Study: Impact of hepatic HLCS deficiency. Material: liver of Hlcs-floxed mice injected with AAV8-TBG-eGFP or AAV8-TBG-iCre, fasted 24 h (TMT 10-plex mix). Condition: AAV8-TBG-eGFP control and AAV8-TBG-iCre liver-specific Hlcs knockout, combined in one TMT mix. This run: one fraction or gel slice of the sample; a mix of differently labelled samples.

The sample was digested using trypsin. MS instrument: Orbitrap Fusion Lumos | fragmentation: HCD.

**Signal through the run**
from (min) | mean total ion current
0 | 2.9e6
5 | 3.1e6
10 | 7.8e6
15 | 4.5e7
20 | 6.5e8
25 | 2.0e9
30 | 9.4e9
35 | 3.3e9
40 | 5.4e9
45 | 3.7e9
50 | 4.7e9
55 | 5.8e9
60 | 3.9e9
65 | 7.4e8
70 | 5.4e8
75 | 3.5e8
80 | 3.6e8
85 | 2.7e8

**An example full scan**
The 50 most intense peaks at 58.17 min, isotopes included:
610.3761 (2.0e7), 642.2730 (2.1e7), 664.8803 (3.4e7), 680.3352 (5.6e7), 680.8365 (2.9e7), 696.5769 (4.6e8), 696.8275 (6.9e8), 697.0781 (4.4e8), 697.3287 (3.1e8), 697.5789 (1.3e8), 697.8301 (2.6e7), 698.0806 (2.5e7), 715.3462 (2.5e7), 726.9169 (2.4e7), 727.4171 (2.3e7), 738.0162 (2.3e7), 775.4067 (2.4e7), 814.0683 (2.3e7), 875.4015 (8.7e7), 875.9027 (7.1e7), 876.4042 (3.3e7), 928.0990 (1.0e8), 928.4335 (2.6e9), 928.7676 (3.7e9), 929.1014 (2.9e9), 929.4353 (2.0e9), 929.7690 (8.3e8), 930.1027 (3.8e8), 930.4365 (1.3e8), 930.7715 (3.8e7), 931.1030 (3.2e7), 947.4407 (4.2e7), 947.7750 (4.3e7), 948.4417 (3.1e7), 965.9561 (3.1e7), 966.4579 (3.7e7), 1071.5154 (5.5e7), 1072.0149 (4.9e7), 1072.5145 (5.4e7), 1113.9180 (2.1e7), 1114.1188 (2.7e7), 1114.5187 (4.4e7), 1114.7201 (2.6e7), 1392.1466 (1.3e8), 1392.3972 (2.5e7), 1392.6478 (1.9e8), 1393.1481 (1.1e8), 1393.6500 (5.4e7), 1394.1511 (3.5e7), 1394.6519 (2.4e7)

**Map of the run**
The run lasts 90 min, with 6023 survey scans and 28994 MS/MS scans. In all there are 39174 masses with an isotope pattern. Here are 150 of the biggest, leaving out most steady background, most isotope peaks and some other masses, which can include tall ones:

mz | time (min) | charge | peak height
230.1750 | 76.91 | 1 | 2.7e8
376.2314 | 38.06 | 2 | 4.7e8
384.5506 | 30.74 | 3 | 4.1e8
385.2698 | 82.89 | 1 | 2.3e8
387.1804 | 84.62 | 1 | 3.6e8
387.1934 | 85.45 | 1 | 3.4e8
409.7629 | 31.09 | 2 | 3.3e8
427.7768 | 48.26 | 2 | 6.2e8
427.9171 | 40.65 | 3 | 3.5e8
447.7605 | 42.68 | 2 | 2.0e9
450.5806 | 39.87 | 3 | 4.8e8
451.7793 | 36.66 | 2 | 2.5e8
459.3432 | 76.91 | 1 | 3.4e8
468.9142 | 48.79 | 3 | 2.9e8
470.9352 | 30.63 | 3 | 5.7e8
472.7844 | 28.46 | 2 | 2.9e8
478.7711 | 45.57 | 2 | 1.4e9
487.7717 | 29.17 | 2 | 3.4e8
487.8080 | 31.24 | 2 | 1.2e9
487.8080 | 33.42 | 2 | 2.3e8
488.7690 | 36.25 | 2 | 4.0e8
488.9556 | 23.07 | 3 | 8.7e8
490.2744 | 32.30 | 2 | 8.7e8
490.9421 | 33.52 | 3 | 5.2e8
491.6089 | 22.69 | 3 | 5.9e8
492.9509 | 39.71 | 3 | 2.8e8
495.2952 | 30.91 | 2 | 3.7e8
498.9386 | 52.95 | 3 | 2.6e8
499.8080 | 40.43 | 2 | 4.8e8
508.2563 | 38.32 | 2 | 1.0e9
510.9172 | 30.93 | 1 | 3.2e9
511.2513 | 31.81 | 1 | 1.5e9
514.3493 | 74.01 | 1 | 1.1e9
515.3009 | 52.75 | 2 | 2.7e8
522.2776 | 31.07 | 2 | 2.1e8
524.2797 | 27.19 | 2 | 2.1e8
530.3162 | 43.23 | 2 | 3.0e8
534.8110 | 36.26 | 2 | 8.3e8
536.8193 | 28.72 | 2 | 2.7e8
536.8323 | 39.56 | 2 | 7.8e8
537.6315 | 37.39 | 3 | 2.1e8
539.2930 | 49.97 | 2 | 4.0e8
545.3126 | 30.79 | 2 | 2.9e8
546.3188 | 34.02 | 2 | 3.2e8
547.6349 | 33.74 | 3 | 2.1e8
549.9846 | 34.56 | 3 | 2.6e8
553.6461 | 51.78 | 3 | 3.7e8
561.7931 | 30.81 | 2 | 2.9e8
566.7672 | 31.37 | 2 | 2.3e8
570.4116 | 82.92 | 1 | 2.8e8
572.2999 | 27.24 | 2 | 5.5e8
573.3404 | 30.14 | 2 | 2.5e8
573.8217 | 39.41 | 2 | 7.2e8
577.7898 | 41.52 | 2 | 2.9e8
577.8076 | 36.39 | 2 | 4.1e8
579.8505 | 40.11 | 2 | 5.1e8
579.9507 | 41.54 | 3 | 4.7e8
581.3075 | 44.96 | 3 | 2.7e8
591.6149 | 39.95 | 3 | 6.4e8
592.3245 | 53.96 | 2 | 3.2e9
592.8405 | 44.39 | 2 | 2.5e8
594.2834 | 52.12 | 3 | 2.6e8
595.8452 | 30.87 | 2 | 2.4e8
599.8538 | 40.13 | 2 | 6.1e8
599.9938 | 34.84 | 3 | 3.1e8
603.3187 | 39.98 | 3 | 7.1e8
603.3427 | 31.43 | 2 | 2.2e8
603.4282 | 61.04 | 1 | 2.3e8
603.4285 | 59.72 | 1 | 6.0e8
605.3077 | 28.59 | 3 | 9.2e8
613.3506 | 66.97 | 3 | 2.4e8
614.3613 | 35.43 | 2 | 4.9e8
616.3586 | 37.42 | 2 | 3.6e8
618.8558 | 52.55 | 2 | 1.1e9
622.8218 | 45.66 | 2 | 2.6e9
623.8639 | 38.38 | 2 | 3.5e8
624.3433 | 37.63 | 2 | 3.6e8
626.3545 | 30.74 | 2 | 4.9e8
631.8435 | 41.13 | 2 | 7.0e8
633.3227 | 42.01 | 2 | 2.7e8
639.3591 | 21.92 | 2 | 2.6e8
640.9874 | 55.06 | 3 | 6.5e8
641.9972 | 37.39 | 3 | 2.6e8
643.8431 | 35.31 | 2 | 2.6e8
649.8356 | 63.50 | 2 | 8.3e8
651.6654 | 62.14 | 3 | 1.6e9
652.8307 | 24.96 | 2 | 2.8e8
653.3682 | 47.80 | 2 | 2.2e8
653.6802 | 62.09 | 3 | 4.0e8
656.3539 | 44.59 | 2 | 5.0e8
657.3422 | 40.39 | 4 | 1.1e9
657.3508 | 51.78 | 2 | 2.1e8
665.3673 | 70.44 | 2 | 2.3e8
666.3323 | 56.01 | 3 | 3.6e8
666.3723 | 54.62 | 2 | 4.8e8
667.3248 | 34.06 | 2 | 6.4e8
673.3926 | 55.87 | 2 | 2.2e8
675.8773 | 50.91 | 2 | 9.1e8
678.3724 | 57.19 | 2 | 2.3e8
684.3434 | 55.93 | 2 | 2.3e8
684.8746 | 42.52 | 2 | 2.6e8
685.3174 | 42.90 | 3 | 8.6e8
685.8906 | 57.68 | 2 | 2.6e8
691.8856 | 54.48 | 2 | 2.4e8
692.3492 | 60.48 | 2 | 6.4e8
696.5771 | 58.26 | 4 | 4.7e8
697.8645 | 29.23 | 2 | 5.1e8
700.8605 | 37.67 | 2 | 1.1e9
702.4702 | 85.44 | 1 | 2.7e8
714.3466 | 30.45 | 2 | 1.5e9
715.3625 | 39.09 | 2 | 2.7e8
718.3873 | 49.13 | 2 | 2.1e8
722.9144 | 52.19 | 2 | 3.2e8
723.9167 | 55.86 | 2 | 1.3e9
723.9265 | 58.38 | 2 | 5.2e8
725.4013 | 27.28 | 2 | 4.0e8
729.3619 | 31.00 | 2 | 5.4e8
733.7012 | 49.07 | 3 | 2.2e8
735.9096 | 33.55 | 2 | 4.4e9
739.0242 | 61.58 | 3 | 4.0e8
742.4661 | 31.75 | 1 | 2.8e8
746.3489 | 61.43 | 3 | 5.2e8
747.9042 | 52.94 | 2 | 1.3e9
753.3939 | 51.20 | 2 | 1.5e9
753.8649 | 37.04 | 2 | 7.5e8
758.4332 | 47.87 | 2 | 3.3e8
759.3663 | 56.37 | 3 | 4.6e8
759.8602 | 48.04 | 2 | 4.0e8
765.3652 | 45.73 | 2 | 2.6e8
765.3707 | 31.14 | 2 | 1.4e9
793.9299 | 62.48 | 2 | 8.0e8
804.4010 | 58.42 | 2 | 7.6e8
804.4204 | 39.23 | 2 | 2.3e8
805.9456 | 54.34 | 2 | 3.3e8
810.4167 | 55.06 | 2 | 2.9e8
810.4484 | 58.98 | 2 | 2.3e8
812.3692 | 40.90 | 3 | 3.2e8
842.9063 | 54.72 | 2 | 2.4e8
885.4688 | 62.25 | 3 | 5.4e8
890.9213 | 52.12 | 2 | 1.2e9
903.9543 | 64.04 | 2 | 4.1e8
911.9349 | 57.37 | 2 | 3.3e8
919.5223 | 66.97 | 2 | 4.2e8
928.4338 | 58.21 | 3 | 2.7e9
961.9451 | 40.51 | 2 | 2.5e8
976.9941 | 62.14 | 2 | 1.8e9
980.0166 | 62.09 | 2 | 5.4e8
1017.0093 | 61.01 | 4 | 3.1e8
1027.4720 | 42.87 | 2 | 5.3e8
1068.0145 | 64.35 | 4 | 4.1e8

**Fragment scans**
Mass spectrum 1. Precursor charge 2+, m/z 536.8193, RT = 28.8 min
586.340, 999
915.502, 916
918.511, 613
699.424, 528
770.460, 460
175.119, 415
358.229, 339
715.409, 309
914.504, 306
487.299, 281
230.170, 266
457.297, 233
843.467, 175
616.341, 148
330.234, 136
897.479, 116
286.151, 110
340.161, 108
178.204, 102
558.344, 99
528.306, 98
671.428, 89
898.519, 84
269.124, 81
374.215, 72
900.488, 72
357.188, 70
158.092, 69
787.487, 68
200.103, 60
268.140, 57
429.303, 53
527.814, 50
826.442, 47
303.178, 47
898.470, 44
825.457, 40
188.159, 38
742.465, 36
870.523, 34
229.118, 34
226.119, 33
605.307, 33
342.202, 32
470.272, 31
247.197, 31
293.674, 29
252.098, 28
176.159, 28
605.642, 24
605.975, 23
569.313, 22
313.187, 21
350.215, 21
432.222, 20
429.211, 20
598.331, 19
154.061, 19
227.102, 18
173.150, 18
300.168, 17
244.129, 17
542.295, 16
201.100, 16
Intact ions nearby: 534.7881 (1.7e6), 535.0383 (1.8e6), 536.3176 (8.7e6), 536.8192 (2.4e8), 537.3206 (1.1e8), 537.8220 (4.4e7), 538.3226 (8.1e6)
Peak assignments: {"y1 +R": 175.119, "y2 +Q": 303.178, "y3 +A": 374.215, "y4 +I": 487.299, "y5 +E": 616.341, "y6 +V": 715.409, "b1 +(+229.16)-Q": 358.229, "b2 +V": 457.297, "b3 +E": 586.340, "b4 +I": 699.424, "b5 +A": 770.460, "b6 +Q": 898.519, "y1-NH3": 158.092, "y2-NH3": 286.151, "y3-NH3": 357.188, "y4-NH3": 470.272, "y5-H2O": 598.331, "b3-NH3": 569.313, "a1": 330.234, "a2": 429.303, "a3": 558.344, "a4": 671.428, "a5": 742.465, "a6": 870.523, "parent-H2O²⁺": 527.814, "parent-NH3²⁺": 528.306, "int(AQ)": 200.103, "int(VE)": 229.118, "int(IAQ)": 313.187, "int(VEI)": 342.202, "intact tag": 230.170}
Likeliest peptide: (+229.16)-QVEIAQR (confidence 0.99)
From: Argininosuccinate synthase (Ass1, P16460)

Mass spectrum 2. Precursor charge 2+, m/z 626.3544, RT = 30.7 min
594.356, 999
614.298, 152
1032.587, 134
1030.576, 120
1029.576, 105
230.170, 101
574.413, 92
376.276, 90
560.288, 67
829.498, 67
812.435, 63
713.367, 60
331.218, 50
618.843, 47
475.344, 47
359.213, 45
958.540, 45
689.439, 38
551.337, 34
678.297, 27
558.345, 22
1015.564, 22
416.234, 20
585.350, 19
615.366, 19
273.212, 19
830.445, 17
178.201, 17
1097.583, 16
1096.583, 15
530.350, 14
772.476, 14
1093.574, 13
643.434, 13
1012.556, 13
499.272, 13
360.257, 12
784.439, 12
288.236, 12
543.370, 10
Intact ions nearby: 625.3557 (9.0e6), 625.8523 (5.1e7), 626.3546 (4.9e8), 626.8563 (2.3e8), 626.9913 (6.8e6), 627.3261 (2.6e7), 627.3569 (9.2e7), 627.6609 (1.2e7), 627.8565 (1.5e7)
Peak assignments: {"y1 +K(+229.16)": 376.276, "y2 +V": 475.344, "y3 +V": 574.413, "y4 +D": 689.439, "b1 +(+229.16)-E": 359.213, "b2 +G": 416.234, "b4 +M(+15.99)D": 678.297, "y5-CH4SO": 772.476, "y6-CH4SO": 829.498, "b3-CH4SO": 499.272, "b4-CH4SO": 614.298, "b5-CH4SO": 713.367, "b6-CH4SO": 812.435, "a1": 331.218, "parent-CH4SO²⁺": 594.356, "intact tag": 230.170}
Likeliest peptide: (+229.16)-EGM(+15.99)DVVK(+229.16) (confidence 0.99)
From: Peptidyl-prolyl cis-trans isomerase F, mitochondrial (Ppif, Q99KR7)

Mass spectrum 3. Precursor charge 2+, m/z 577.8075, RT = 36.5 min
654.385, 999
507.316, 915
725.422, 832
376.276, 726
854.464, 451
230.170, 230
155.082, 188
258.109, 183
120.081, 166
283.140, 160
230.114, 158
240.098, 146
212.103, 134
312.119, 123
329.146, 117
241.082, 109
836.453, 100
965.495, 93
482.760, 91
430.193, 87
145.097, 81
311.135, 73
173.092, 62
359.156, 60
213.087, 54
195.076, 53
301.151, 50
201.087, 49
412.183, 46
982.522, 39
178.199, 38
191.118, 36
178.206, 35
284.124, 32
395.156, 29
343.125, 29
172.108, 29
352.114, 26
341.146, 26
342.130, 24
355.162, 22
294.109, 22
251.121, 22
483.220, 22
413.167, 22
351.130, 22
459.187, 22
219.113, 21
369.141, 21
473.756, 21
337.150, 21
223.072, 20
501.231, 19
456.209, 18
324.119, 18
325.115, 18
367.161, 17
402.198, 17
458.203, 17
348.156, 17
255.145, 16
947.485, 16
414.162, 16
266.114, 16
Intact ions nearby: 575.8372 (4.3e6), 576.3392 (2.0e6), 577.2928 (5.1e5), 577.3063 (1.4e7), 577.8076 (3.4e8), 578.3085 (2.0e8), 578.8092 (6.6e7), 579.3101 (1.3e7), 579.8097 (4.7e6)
Peak assignments: {"y1 +K(+229.16)": 376.276, "y2 +M": 507.316, "y3 +F": 654.385, "y4 +A": 725.422, "y5 +E": 854.464, "y6 +Q": 982.522, "b2 +AT": 173.092, "b3 +Q": 301.151, "b4 +E": 430.193, "b5 +A": 501.231, "y5-H2O": 836.453, "y6-NH3": 965.495, "y6-H2O²⁺": 482.760, "b2-H2O": 155.082, "b3-H2O": 283.140, "b3-NH3": 284.124, "b4-H2O": 412.183, "b4-NH3": 413.167, "b5-H2O": 483.220, "a2": 145.097, "a4": 402.198, "int(AF-CO)": 191.118, "int(EA)": 201.087, "int(TQ-H2O)": 212.103, "int(AF)": 219.113, "int(TQ)": 230.114, "int(QE-H2O)": 240.098, "int(QE)": 258.109, "int(QEA-H2O)": 311.135, "int(QEA)": 329.146, "int(TQE-H2O)": 341.146, "int(EAF)": 348.156, "int(TQE)": 359.156, "imm F": 120.081, "intact tag": 230.170}
Likeliest peptide: ATQEAFMK(+229.16) (confidence 0.99)
From: Fructose-bisphosphate aldolase B (Aldob, Q91Y97)

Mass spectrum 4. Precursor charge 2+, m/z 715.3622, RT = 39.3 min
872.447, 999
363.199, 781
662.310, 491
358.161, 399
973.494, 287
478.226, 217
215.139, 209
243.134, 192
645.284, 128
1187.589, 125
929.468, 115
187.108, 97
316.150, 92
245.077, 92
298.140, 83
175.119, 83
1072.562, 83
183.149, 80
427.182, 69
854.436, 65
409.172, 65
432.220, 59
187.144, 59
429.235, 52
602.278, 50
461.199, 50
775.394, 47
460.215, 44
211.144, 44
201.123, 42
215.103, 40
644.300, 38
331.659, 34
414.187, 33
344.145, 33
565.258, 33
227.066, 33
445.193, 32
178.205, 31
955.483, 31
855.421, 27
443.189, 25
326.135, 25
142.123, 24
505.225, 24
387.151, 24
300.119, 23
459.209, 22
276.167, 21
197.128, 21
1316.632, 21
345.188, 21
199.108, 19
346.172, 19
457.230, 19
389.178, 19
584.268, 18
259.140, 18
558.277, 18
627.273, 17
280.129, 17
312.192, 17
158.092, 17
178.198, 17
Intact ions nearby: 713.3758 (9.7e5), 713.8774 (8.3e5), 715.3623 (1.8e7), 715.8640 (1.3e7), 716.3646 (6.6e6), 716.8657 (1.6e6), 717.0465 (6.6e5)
Peak assignments: {"y1 +R": 175.119, "y2 +T": 276.167, "y3 +S": 363.199, "y4 +D": 478.226, "y5 +S": 565.258, "y6 +P": 662.310, "y6²⁺": 331.659, "y7 +I": 775.394, "y8 +P": 872.447, "y9 +T": 973.494, "y10 +V": 1072.562, "y11 +D": 1187.589, "y12 +E": 1316.632, "b2 +IE": 243.134, "b3 +D": 358.161, "b4 +V": 457.230, "b5 +T": 558.277, "y1-NH3": 158.092, "y2-NH3": 259.140, "y3-H2O": 345.188, "y3-NH3": 346.172, "y4-H2O": 460.215, "y4-NH3": 461.199, "y6-H2O": 644.300, "y6-NH3": 645.284, "y8-H2O": 854.436, "y8-NH3": 855.421, "y9-H2O": 955.483, "a2": 215.139, "a4": 429.235, "int(PI-CO)": 183.149, "int(DV-CO)": 187.108, "int(TP)": 199.108, "int(VT)": 201.123, "int(PI)": 211.144, "int(DV)": 215.103, "int(ED-H2O)": 227.066, "int(ED)": 245.077, "int(DVT-H2O)": 298.140, "int(PSD)": 300.119, "int(TPI)": 312.192, "int(DVT)": 316.150, "int(EDV-H2O)": 326.135, "int(EDV)": 344.145, "int(PSDS)": 387.151, "int(EDVT)": 445.193}
Likeliest peptide: IEDVTPIPSDSTR (confidence 0.99)
From: Small ribosomal subunit protein uS11 (Rps14, P62264)

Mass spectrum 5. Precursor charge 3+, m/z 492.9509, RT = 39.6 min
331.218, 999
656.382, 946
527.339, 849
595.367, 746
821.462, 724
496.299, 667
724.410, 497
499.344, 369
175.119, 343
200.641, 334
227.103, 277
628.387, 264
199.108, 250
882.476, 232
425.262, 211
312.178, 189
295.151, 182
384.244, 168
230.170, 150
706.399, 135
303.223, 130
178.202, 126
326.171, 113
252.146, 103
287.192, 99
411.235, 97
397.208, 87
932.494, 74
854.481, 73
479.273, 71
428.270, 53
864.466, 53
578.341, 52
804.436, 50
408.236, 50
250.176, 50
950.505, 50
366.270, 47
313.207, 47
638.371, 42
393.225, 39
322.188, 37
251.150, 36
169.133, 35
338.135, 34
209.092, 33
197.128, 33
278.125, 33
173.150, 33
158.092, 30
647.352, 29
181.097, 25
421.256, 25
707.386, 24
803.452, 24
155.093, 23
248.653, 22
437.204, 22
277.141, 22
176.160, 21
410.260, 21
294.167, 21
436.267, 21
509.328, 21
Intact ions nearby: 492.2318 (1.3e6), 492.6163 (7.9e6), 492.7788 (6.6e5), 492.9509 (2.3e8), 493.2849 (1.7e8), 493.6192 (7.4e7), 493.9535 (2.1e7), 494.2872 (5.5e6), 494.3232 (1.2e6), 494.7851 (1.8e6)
Peak assignments: {"y1 +R": 175.119, "y2 +H": 312.178, "y3 +I": 425.262, "y4 +A": 496.299, "y4²⁺": 248.653, "y5 +V": 595.367, "y6 +E": 724.410, "y7 +P": 821.462, "y7²⁺": 411.235, "y8 +E": 950.505, "b1 +(+229.16)-T": 331.218, "b2 +P": 428.270, "b3 +V": 527.339, "b4 +E": 656.382, "b6 +PE": 882.476, "y1-NH3": 158.092, "y2-H2O": 294.167, "y2-NH3": 295.151, "y3-NH3": 408.236, "y4-NH3": 479.273, "y5-NH3": 578.341, "y6-H2O": 706.399, "y6-NH3": 707.386, "y7-H2O": 803.452, "y7-NH3": 804.436, "y8-H2O": 932.494, "b2-H2O": 410.260, "b3-H2O": 509.328, "b4-H2O": 638.371, "b6-H2O": 864.466, "a1": 303.223, "a3": 499.344, "a4": 628.387, "a6": 854.481, "int(PV-CO)": 169.133, "int(PV)": 197.128, "int(EP-CO)": 199.108, "int(EP-H2O)": 209.092, "int(EP)": 227.103, "int(IH)": 251.150, "int(AIH)": 322.188, "int(PVE)": 326.171, "int(PEVA)": 397.208, "int(VAIH)": 421.256, "int(PEVAIH)": 647.352, "intact tag": 230.170}
Likeliest peptide: (+229.16)-TPVEPEVAIHR (confidence 0.99)
From: Small ribosomal subunit protein uS10 (Rps20, P60867)

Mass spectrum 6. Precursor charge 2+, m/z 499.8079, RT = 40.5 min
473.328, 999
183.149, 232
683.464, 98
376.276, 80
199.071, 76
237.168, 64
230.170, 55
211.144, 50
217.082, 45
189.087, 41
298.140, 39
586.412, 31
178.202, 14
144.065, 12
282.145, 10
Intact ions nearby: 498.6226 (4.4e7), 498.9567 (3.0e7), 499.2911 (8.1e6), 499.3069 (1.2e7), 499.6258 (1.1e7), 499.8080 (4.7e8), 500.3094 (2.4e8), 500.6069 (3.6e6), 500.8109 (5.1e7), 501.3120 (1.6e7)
Peak assignments: {"y1 +K(+229.16)": 376.276, "y2 +P": 473.328, "y3 +I": 586.412, "y4 +P": 683.464, "b2 +DT": 217.082, "b2-H2O": 199.071, "b3-H2O": 298.140, "a2": 189.087, "int(PI-CO)": 183.149, "int(PI)": 211.144, "intact tag": 230.170}
Likeliest peptide: DTVPIPK(+229.16) (confidence 0.99)
From: Phosphoenolpyruvate carboxykinase, cytosolic [GTP] (Pck1, Q9Z2V4)

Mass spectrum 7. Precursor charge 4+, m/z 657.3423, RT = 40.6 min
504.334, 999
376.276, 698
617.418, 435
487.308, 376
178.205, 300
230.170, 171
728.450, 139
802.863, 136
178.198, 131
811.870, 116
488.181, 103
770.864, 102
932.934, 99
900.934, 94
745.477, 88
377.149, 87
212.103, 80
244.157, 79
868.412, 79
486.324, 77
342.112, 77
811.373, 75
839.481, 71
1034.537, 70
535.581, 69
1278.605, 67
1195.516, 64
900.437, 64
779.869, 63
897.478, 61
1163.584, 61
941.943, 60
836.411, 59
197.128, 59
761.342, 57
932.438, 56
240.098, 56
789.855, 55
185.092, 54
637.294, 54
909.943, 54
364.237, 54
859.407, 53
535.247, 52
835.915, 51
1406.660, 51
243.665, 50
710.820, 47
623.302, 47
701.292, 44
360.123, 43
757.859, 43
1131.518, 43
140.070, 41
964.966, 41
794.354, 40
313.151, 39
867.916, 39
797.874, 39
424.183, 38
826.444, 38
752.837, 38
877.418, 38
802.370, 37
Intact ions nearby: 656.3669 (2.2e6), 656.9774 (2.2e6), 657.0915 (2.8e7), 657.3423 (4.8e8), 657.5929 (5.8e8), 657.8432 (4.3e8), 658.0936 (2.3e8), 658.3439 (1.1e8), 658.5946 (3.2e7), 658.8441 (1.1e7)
Peak assignments: {"y1 +K(+229.16)": 376.276, "y2 +Q": 504.334, "y3 +L": 617.418, "y4 +Q": 745.477, "b3 +QTM(+15.99)": 377.149, "y2-H2O": 486.324, "y2-NH3": 487.308, "y2-NH3²⁺": 244.157, "y4-NH3": 728.450, "b2-H2O": 212.103, "b3-CH4SO": 313.151, "b3-NH3": 360.123, "b4-NH3": 488.181, "b6-H2O": 701.292, "b10-NH3": 1195.516, "b12-NH3²⁺": 710.820, "b13-NH3²⁺": 761.342, "b14-H2O²⁺": 811.373, "b14-NH3²⁺": 811.870, "b15-H2O²⁺": 867.916, "b15-NH3²⁺": 868.412, "b16-H2O²⁺": 932.438, "b16-NH3²⁺": 932.934, "intact tag": 230.170}
Likeliest peptide: QTM(+15.99)QVDEHARPQTTLEQLQK(+229.16) (confidence 0.90)
From: 3-ketoacyl-CoA thiolase, mitochondrial (Acaa2, Q8BWT1)

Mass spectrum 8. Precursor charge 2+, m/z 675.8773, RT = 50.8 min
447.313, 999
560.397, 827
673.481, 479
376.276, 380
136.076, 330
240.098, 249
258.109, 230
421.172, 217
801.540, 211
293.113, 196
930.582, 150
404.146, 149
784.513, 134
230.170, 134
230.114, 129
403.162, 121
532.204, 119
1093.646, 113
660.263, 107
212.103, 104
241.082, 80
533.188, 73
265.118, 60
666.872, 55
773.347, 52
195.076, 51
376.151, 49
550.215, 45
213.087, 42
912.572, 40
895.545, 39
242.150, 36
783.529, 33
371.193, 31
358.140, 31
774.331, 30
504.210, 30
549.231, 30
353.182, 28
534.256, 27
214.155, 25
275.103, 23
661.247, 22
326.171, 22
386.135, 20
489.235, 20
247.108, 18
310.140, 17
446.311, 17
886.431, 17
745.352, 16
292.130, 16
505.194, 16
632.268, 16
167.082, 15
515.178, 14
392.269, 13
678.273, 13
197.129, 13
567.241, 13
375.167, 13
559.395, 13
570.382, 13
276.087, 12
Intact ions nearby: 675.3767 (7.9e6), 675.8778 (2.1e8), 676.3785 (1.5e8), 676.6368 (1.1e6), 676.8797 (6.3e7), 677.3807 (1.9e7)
Peak assignments: {"y1 +K(+229.16)": 376.276, "y2 +A": 447.313, "y3 +I": 560.397, "y4 +L": 673.481, "y5 +Q": 801.540, "y6 +E": 930.582, "y7 +Y": 1093.646, "b2 +QE": 258.109, "b3 +Y": 421.172, "b4 +E": 550.215, "b5 +Q": 678.273, "y5-NH3": 784.513, "y6-H2O": 912.572, "b2-H2O": 240.098, "b2-NH3": 241.082, "b3-H2O": 403.162, "b3-NH3": 404.146, "b4-H2O": 532.204, "b4-NH3": 533.188, "b5-H2O": 660.263, "b5-NH3": 661.247, "b6-H2O": 773.347, "b6-NH3": 774.331, "b7-H2O": 886.431, "a2": 230.114, "parent-H2O²⁺": 666.872, "int(QL-CO)": 214.155, "int(QL)": 242.150, "int(EY-CO)": 265.118, "int(EY-H2O)": 275.103, "int(EY)": 293.113, "int(EQL-H2O)": 353.182, "int(EQL)": 371.193, "int(YEQL)": 534.256, "imm Y": 136.076, "intact tag": 230.170}
Likeliest peptide: QEYEQLIAK(+229.16) (confidence 0.99)
From: Keratin, type I cytoskeletal 9 (KRT9, P35527, Homo sapiens) (or a close relative), a common contaminant

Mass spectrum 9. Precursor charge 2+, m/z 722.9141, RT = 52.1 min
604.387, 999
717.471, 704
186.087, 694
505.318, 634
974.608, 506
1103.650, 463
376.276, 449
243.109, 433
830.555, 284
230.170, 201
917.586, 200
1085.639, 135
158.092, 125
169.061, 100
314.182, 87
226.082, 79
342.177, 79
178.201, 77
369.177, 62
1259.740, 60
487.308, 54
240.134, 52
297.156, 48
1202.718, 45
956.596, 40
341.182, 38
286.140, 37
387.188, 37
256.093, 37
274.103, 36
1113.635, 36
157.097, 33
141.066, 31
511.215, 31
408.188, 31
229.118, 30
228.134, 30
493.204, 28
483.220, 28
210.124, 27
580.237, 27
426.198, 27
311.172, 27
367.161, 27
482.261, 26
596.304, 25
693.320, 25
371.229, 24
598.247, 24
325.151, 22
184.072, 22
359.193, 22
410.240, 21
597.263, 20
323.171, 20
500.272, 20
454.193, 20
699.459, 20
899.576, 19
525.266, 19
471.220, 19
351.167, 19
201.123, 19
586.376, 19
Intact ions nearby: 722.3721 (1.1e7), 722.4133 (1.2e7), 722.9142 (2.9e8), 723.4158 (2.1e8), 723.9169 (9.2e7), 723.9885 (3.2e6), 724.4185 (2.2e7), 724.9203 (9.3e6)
Peak assignments: {"y1 +K(+229.16)": 376.276, "y2 +E": 505.318, "y3 +V": 604.387, "y4 +I": 717.471, "y5 +L": 830.555, "y6 +S": 917.586, "y7 +G": 974.608, "y8 +E": 1103.650, "y9 +V": 1202.718, "y10 +G": 1259.740, "b2 +NA": 186.087, "b3 +G": 243.109, "b4 +V": 342.177, "b5 +E": 471.220, "y2-H2O": 487.308, "y3-H2O": 586.376, "y4-H2O": 699.459, "y6-H2O": 899.576, "y7-H2O": 956.596, "y8-H2O": 1085.639, "b2-NH3": 169.061, "b3-NH3": 226.082, "b4-NH3": 325.151, "b5-NH3": 454.193, "b6-NH3": 511.215, "b7-H2O": 597.263, "b7-NH3": 598.247, "a2": 158.092, "a4": 314.182, "int(GV)": 157.097, "int(SL)": 201.123, "int(AGV)": 228.134, "int(VE)": 229.118, "int(EGS-H2O)": 256.093, "int(EGS)": 274.103, "int(GVE)": 286.140, "int(GSLI)": 371.229, "int(EGSL)": 387.188, "intact tag": 230.170}
Likeliest peptide: NAGVEGSLIVEK(+229.16) (confidence 0.99)
From: 60 kDa heat shock protein, mitochondrial (Hspd1, P63038)

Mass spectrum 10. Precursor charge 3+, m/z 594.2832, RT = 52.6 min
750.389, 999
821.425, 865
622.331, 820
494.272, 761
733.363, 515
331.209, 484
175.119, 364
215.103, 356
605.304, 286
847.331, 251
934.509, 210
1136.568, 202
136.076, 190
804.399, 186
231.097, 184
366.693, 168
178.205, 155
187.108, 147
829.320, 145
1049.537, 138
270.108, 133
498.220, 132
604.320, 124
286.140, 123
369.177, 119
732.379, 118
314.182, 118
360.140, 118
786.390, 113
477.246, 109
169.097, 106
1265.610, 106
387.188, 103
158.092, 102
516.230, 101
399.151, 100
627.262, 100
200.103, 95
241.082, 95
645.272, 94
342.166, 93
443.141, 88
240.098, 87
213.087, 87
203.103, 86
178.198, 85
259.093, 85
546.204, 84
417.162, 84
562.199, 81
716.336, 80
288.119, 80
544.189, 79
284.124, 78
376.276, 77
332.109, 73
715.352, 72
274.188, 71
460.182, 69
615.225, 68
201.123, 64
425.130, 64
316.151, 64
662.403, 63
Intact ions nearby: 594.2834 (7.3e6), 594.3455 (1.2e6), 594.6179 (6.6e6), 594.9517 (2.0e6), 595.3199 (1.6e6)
Peak assignments: {"y1 +R": 175.119, "y2 +V": 274.188, "y3 +G": 331.209, "y4 +Y": 494.272, "y5 +Q": 622.331, "y6 +Q": 750.389, "y7 +A": 821.425, "y8 +L": 934.509, "y9 +D": 1049.537, "y10 +S": 1136.568, "y11 +E": 1265.610, "b2 +VD": 215.103, "b3 +A": 286.140, "b4 +T": 387.188, "b5 +E": 516.230, "b6 +E": 645.272, "b8 +SD": 847.331, "y1-NH3": 158.092, "y3-NH3": 314.182, "y4-NH3": 477.246, "y5-NH3": 605.304, "y6-NH3": 733.363, "y7-NH3": 804.399, "b4-H2O": 369.177, "b5-H2O": 498.220, "b6-H2O": 627.262, "b8-H2O": 829.320, "a2": 187.108, "int(AQ)": 200.103, "int(TE-CO)": 203.103, "int(TE-H2O)": 213.087, "int(TE)": 231.097, "int(EE-H2O)": 241.082, "int(EE)": 259.093, "int(DAT-H2O)": 270.108, "int(DAT)": 288.119, "int(SDL)": 316.151, "int(ESD)": 332.109, "int(TEE)": 360.140, "int(DATE)": 417.162, "imm Y": 136.076}
Likeliest peptide: VDATEESDLAQQYGVR (confidence 0.99)
From: Protein disulfide-isomerase (P4hb, P09103)

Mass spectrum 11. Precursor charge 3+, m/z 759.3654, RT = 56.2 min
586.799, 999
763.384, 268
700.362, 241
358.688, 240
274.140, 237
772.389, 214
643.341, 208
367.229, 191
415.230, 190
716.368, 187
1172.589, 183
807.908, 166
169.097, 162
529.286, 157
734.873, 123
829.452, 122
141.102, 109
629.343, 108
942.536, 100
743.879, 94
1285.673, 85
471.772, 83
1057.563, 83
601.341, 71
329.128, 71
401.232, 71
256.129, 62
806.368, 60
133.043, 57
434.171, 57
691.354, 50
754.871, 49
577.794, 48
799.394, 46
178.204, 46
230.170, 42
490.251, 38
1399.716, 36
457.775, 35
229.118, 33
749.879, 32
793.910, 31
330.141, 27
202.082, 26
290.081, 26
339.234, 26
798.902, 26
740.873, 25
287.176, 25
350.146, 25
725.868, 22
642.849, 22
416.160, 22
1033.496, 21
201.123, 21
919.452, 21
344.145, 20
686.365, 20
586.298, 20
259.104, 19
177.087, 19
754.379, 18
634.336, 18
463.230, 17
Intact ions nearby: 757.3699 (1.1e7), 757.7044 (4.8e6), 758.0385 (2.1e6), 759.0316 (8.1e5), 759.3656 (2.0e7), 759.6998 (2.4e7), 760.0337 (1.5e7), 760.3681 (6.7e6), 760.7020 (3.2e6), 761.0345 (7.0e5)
Peak assignments: {"y2 +AS": 177.087, "y3 +P": 274.140, "y4 +C(+57.02)": 434.171, "b1 +(+229.16)-H": 367.229, "b3 +PH": 601.341, "b4 +D": 716.368, "b4²⁺": 358.688, "b5 +I": 829.452, "b5²⁺": 415.230, "b6 +I": 942.536, "b6²⁺": 471.772, "b7 +D": 1057.563, "b7²⁺": 529.286, "b8 +D": 1172.589, "b8²⁺": 586.799, "b9 +I": 1285.673, "b9²⁺": 643.341, "b10 +N": 1399.716, "b10²⁺": 700.362, "b11²⁺ +S": 743.879, "b12²⁺ +G": 772.389, "b13²⁺ +A": 807.908, "y3-H2O": 256.129, "y4-H2O": 416.160, "b8-H2O²⁺": 577.794, "b9-H2O²⁺": 634.336, "b10-H2O²⁺": 691.354, "b11-H2O²⁺": 734.873, "b12-H2O²⁺": 763.384, "b13-H2O²⁺": 798.902, "b13-NH3²⁺": 799.394, "a1": 339.234, "int(PA-CO)": 141.102, "int(PA)": 169.097, "int(DI-CO)": 201.123, "int(NS)": 202.082, "int(DI)": 229.118, "int(NSG)": 259.104, "int(EC(+57.02))": 290.081, "int(C(+57.02)PA)": 329.128, "int(NSGA)": 330.141, "int(IDD)": 344.145, "int(PHD)": 350.146, "int(PHDI)": 463.230, "imm C(cam)": 133.043, "intact tag": 230.170}
Likeliest peptide: (+229.16)-HPHDIIDDINSGAVEC(+57.02)PAS (confidence 0.99)
From: Large ribosomal subunit protein uL11 (Rpl12, P35979)

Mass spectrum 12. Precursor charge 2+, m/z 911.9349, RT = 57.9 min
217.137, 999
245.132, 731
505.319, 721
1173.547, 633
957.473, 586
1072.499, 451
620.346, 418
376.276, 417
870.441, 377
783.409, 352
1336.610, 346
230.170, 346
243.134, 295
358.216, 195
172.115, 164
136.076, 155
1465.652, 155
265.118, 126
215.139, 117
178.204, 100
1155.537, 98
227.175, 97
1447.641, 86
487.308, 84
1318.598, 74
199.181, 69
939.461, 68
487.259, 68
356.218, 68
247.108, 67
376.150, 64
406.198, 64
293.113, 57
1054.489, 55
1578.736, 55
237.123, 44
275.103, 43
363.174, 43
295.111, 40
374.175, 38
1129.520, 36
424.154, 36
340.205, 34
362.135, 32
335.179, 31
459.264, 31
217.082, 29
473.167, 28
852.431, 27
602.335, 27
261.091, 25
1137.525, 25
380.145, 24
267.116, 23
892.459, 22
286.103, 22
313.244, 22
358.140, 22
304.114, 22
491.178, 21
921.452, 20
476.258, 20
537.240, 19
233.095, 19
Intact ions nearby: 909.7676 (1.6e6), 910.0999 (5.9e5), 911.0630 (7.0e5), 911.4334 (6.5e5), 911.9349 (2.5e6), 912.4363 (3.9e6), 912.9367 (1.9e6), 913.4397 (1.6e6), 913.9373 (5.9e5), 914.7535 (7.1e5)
Peak assignments: {"y1 +K(+229.16)": 376.276, "y2 +E": 505.319, "y3 +D": 620.346, "y4 +Y": 783.409, "y5 +S": 870.441, "y6 +S": 957.473, "y7 +D": 1072.499, "y8 +T": 1173.547, "y9 +Y": 1336.610, "y10 +E": 1465.652, "y11 +L": 1578.736, "b2 +ML": 245.132, "b3 +L": 358.216, "b4 +E": 487.259, "y2-H2O": 487.308, "y3-H2O": 602.335, "y5-H2O": 852.431, "y6-H2O": 939.461, "y7-H2O": 1054.489, "y8-H2O": 1155.537, "y9-H2O": 1318.598, "y10-H2O": 1447.641, "b3-H2O": 340.205, "a2": 217.137, "a4": 459.264, "int(LL-CO)": 199.181, "int(LE-CO)": 215.139, "int(TD)": 217.082, "int(LL)": 227.175, "int(YT-CO)": 237.123, "int(LE)": 243.134, "int(YT-H2O)": 247.108, "int(YT)": 265.118, "int(EY-H2O)": 275.103, "int(TDS-H2O)": 286.103, "int(EY)": 293.113, "int(TDS)": 304.114, "int(LLE)": 356.218, "int(YTD-H2O)": 362.135, "int(YTD)": 380.145, "int(LEY)": 406.198, "imm Y": 136.076, "intact tag": 230.170}
Likeliest peptide: MLLEYTDSSYDEK(+229.16) (confidence 0.99)
From: Glutathione S-transferase Mu 1 (Gstm1, P10649)

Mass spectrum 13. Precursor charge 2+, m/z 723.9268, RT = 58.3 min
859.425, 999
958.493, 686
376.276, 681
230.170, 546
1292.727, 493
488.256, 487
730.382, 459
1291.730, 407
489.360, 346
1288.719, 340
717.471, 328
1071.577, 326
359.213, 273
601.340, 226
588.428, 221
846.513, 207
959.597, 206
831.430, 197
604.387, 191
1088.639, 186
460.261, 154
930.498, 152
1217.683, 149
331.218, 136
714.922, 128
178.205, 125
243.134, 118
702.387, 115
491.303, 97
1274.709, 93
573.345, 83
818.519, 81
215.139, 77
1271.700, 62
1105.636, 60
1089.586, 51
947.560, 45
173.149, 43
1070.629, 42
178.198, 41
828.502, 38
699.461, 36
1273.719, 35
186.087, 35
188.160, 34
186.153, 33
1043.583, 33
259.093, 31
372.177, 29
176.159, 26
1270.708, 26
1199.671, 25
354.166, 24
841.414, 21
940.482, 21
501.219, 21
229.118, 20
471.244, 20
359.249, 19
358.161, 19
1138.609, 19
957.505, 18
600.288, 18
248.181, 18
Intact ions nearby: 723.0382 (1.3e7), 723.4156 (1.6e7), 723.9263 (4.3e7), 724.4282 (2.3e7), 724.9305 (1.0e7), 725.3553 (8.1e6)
Peak assignments: {"y1 +K(+229.16)": 376.276, "y2 +I": 489.360, "y3 +V": 588.428, "y4 +E": 717.471, "y5 +E": 846.513, "y6 +L": 959.597, "y7 +E": 1088.639, "b1 +(+229.16)-E": 359.213, "b2 +E": 488.256, "b3 +L": 601.340, "b4 +E": 730.382, "b5 +E": 859.425, "b6 +V": 958.493, "b7 +I": 1071.577, "y1-NH3": 359.249, "y4-H2O": 699.461, "y5-H2O": 828.502, "y7-H2O": 1070.629, "b5-H2O": 841.414, "b6-H2O": 940.482, "a1": 331.218, "a2": 460.261, "a3": 573.345, "a4": 702.387, "a5": 831.430, "a6": 930.498, "a7": 1043.583, "parent-H2O²⁺": 714.922, "int(EL-CO)": 215.139, "int(EV)": 229.118, "int(EL)": 243.134, "int(EE)": 259.093, "int(ELE-H2O)": 354.166, "int(EEV)": 358.161, "int(ELE)": 372.177, "int(LEEV)": 471.244, "int(ELEE)": 501.219, "intact tag": 230.170}
Likeliest peptide: (+229.16)-EELEEVIK(+229.16) (confidence 0.50); (+229.16)-EEIEEVLK(+229.16) (confidence 0.50)
I/L variants: identical fragment masses.
From: Proteasome subunit alpha type-5 (Psma5, Q9Z2U1) (or a close relative)

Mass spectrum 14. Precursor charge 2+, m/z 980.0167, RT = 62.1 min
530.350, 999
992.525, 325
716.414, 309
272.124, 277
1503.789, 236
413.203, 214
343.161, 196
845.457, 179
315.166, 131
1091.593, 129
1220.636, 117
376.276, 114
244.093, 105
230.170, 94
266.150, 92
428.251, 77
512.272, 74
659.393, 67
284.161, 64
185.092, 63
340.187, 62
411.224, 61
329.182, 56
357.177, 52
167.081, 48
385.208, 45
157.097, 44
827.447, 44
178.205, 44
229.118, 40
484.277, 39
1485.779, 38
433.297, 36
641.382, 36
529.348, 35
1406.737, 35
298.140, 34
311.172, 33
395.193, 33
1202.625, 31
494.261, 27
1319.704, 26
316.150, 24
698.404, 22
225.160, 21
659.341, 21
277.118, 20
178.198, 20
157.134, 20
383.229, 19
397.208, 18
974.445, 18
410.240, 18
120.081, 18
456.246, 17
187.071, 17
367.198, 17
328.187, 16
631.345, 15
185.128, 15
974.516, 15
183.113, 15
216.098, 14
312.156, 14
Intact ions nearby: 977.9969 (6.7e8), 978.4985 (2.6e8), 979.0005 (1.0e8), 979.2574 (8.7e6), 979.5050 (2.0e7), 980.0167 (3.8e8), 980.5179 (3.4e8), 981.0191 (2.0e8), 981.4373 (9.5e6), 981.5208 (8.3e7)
Peak assignments: {"y1 +K(+229.16)": 376.276, "y2 +G": 433.297, "y3 +P": 530.350, "y4 +E": 659.393, "y5 +G": 716.414, "y6 +E": 845.457, "y7 +F": 992.525, "y8 +V": 1091.593, "y9 +E": 1220.636, "y10 +V": 1319.704, "y11 +S": 1406.737, "y12 +P": 1503.789, "b2 +VG": 157.097, "b3 +D": 272.124, "b4 +A": 343.161, "b5 +I": 456.246, "y4-H2O": 641.382, "y5-H2O": 698.404, "y6-H2O": 827.447, "y7-H2O": 974.516, "y9-H2O": 1202.625, "y12-H2O": 1485.779, "a4": 315.166, "a5": 428.251, "int(AI-CO)": 157.134, "int(PS-H2O)": 167.081, "int(PS)": 185.092, "int(AI)": 185.128, "int(DA)": 187.071, "int(VE)": 229.118, "int(GDA)": 244.093, "int(PSV-H2O)": 266.150, "int(FE)": 277.118, "int(PSV)": 284.161, "int(SVE-H2O)": 298.140, "int(SVE)": 316.150, "int(VEV)": 328.187, "int(GDAI)": 357.177, "int(DAIP)": 397.208, "int(PSVE)": 413.203, "int(PSVEV)": 512.272, "int(PSVEVF)": 659.341, "imm F": 120.081, "intact tag": 230.170}
Likeliest peptide: VGDAIPSVEVFEGEPGK(+229.16) (confidence 0.99)
From: Peroxiredoxin-5, mitochondrial (Prdx5, P99029)

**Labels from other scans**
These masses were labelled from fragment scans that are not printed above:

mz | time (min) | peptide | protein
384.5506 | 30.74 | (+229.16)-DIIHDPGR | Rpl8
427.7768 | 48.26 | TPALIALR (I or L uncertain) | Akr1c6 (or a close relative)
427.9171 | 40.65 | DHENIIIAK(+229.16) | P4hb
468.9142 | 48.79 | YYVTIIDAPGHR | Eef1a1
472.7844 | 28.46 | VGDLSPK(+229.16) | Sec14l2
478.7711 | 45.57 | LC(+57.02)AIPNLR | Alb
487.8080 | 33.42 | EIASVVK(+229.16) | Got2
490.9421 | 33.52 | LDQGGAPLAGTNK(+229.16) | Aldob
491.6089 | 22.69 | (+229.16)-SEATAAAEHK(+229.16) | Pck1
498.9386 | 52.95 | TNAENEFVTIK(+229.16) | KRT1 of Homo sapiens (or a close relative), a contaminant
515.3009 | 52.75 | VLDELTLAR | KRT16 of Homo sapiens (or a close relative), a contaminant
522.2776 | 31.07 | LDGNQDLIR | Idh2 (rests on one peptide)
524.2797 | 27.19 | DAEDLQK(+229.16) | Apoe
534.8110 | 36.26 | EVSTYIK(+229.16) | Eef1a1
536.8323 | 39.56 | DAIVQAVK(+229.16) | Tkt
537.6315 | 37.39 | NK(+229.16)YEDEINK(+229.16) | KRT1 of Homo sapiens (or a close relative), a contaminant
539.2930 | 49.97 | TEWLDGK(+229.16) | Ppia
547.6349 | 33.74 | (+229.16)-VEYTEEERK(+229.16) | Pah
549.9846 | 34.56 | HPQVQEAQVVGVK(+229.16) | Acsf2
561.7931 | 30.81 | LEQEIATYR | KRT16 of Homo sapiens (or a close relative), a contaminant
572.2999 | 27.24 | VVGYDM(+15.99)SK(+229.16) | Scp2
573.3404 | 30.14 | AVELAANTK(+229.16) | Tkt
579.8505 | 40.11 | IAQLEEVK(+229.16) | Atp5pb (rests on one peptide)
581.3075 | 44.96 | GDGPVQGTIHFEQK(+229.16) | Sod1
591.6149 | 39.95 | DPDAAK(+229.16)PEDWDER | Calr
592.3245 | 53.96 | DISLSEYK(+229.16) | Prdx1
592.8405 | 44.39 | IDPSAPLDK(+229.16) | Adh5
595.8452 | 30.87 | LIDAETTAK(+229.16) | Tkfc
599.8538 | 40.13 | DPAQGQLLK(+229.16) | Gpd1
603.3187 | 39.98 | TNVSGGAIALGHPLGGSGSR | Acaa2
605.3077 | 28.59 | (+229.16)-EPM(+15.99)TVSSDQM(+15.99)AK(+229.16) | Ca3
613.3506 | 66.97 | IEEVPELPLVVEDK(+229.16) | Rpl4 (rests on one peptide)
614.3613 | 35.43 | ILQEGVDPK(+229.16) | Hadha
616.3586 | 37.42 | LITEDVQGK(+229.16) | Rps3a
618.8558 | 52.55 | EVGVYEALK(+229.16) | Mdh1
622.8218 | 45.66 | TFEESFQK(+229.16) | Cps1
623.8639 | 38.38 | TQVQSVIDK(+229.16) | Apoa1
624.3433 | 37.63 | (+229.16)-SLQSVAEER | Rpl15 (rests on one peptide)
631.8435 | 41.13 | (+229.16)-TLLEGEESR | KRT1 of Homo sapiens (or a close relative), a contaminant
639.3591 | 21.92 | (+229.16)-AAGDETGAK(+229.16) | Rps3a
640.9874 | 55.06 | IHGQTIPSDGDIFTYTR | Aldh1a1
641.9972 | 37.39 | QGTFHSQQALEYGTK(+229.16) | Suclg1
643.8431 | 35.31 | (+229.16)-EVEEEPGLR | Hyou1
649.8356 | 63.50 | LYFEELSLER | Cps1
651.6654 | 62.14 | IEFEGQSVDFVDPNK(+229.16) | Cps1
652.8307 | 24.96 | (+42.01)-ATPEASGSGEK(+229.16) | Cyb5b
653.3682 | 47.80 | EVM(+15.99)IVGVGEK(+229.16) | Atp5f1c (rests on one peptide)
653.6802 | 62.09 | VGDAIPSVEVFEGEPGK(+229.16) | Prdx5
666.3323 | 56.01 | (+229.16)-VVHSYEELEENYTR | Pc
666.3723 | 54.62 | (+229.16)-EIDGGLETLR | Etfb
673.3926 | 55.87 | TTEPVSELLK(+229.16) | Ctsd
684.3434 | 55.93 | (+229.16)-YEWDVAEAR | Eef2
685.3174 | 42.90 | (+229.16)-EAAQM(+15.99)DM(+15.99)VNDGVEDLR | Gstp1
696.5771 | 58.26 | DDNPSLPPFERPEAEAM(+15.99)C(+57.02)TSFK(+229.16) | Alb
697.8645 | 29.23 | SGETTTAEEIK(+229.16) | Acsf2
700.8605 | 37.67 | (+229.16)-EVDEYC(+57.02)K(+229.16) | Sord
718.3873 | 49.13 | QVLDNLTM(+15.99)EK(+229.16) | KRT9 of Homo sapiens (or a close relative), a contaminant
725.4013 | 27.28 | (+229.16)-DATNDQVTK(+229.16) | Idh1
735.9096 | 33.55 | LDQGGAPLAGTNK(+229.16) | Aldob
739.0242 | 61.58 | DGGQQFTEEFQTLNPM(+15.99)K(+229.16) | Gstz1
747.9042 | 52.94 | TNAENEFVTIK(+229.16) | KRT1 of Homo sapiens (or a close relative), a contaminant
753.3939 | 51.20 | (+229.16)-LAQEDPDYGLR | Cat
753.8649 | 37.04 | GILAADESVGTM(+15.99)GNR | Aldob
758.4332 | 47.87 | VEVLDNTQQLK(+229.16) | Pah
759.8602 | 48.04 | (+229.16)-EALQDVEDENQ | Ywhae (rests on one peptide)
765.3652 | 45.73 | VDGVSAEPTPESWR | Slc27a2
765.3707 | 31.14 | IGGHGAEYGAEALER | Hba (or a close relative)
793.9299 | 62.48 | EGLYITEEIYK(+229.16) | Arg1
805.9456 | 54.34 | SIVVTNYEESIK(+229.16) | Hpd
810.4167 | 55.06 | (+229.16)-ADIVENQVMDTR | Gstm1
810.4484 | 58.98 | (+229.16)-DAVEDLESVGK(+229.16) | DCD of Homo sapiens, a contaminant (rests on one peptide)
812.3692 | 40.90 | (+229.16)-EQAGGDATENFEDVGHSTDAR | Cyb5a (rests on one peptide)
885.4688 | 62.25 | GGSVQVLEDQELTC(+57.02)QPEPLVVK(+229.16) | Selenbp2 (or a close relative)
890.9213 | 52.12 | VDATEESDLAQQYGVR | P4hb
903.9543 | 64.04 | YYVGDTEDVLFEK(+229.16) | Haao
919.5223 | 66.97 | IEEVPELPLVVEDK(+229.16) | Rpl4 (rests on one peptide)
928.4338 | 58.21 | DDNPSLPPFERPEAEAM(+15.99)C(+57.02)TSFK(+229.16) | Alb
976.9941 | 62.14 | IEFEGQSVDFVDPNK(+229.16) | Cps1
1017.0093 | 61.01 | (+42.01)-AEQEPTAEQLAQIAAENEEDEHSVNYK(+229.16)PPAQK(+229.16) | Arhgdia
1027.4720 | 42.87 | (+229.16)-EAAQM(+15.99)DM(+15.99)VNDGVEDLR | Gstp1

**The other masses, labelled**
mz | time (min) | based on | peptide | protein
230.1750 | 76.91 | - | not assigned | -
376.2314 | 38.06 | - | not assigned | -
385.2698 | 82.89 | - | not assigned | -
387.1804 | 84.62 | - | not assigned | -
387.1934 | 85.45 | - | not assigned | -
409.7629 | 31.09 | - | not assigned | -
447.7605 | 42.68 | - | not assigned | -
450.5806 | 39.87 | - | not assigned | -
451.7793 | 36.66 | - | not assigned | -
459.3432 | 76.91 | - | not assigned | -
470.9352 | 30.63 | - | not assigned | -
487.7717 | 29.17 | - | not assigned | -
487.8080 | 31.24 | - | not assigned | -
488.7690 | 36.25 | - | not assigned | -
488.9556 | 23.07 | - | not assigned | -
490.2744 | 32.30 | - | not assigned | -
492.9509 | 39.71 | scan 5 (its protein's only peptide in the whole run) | (+229.16)-TPVEPEVAIHR | Rps20 (rests on one peptide)
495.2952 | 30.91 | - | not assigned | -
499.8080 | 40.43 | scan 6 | DTVPIPK(+229.16) | Pck1
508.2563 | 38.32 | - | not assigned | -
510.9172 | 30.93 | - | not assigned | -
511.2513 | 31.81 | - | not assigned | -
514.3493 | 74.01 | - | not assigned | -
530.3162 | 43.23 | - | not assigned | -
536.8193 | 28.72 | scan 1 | (+229.16)-QVEIAQR | Ass1
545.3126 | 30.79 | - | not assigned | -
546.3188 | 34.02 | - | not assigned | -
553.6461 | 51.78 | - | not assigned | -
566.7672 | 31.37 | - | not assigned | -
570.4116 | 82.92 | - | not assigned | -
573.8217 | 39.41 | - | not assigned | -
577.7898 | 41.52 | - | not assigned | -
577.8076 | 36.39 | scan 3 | ATQEAFMK(+229.16) | Aldob
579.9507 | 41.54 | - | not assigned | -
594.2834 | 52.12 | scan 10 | VDATEESDLAQQYGVR | P4hb
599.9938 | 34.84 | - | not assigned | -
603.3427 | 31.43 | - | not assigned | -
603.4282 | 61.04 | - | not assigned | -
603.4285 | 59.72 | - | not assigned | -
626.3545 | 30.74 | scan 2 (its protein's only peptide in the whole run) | (+229.16)-EGM(+15.99)DVVK(+229.16) | Ppif (rests on one peptide)
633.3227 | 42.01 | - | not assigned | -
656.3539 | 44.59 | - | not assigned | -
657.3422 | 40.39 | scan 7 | QTM(+15.99)QVDEHARPQTTLEQLQK(+229.16) | Acaa2
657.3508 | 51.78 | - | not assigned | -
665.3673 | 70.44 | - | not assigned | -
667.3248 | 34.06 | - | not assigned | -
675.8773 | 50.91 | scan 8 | QEYEQLIAK(+229.16) | KRT9 of Homo sapiens (or a close relative), a contaminant
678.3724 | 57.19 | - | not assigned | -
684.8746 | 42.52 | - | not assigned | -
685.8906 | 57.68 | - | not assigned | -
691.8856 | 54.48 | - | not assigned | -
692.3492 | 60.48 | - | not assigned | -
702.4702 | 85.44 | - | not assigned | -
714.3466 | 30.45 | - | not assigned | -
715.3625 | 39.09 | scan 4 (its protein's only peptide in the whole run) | IEDVTPIPSDSTR | Rps14 (rests on one peptide)
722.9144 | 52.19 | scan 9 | NAGVEGSLIVEK(+229.16) | Hspd1
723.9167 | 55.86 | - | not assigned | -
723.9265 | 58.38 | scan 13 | (+229.16)-EELEEVIK(+229.16) (I or L uncertain) | Psma5 (or a close relative)
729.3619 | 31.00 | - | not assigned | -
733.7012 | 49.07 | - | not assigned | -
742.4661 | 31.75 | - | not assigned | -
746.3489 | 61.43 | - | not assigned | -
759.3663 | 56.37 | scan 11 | (+229.16)-HPHDIIDDINSGAVEC(+57.02)PAS | Rpl12
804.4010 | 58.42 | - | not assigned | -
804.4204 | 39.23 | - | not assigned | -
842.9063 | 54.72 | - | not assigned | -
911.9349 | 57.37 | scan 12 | MLLEYTDSSYDEK(+229.16) | Gstm1
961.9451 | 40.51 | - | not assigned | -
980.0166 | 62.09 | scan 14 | VGDAIPSVEVFEGEPGK(+229.16) | Prdx5
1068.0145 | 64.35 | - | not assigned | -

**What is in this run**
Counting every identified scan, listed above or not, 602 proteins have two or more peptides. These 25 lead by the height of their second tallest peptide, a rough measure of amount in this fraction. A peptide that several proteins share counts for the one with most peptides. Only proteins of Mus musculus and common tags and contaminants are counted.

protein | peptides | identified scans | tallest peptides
Carbamoyl-phosphate synthase [ammonia], mitochondrial (Cps1, Q8C196) | 31 | 177 | 2.6e9 1.8e9 8.3e8
Albumin (Alb, P07724) | 21 | 95 | 2.7e9 1.4e9 1.7e8
Fructose-bisphosphate aldolase B (Aldob, Q91Y97) | 14 | 78 | 4.4e9 7.5e8 4.1e8
3-ketoacyl-CoA thiolase, mitochondrial (Acaa2, Q8BWT1) | 9 | 32 | 1.1e9 7.1e8 1.8e7
Keratin, type II cytoskeletal 1 (KRT1, P04264, Homo sapiens), a common contaminant | 15 | 42 | 1.3e9 7.0e8 2.1e8
Phosphoenolpyruvate carboxykinase, cytosolic [GTP] (Pck1, Q9Z2V4) | 6 | 14 | 5.9e8 4.8e8 9.2e7
Protein disulfide-isomerase (P4hb, P09103) | 6 | 53 | 1.2e9 3.5e8 1.4e8
60 kDa heat shock protein, mitochondrial (Hspd1, P63038) | 10 | 151 | 2.7e9 3.2e8 1.1e7
Glutathione S-transferase Mu 1 (Gstm1, P10649) | 6 | 18 | 3.3e8 2.9e8 7.5e6
Elongation factor 1-alpha 1 (Eef1a1, P10126) | 3 | 14 | 8.3e8 2.9e8 1.0e6
Keratin, type I cytoskeletal 16 (KRT16, P08779, Homo sapiens), a common contaminant | 8 | 13 | 2.9e8 2.7e8 1.8e8
Medium-chain acyl-CoA ligase ACSF2, mitochondrial (Acsf2, Q8VCW8) | 5 | 29 | 5.1e8 2.6e8 5.6e7
Small ribosomal subunit protein eS1 (Rps3a, P97351) | 3 | 13 | 3.6e8 2.6e8 9.5e6
Transketolase (Tkt, P40142) | 5 | 14 | 7.8e8 2.5e8 5.4e7
Keratin, type I cytoskeletal 9 (KRT9, P35527, Homo sapiens), a common contaminant | 16 | 78 | 9.1e8 2.1e8 2.7e7
Phenylalanine-4-hydroxylase (Pah, P16331) | 5 | 9 | 3.3e8 2.1e8 7.3e6
Selenium-binding protein 2 (Selenbp2, Q63836) | 8 | 37 | 5.4e8 2.0e8 3.5e6
Arginase-1 (Arg1, Q61176) | 6 | 80 | 8.0e8 1.8e8 7.3e6
Fatty acid synthase (Fasn, P19096) | 10 | 30 | 1.6e8 1.6e8 5.9e7
Rho GDP-dissociation inhibitor 1 (Arhgdia, Q99PT1) | 2 | 7 | 3.1e8 1.6e8
Catalase (Cat, P24270) | 17 | 59 | 1.5e9 1.5e8 7.6e7
Estradiol 17 beta-dehydrogenase 5 (Akr1c6, P70694) | 6 | 11 | 6.2e8 1.5e8 2.1e7
Hypoxia up-regulated protein 1 (Hyou1, Q9JKR6) | 4 | 16 | 2.6e8 1.3e8 5.3e6
Large ribosomal subunit protein eL6 (Rpl6, P47911) | 2 | 9 | 1.4e8 1.2e8
Long-chain fatty acid transport protein 2 (Slc27a2, O35488) | 3 | 8 | 2.6e8 1.2e8 1.2e6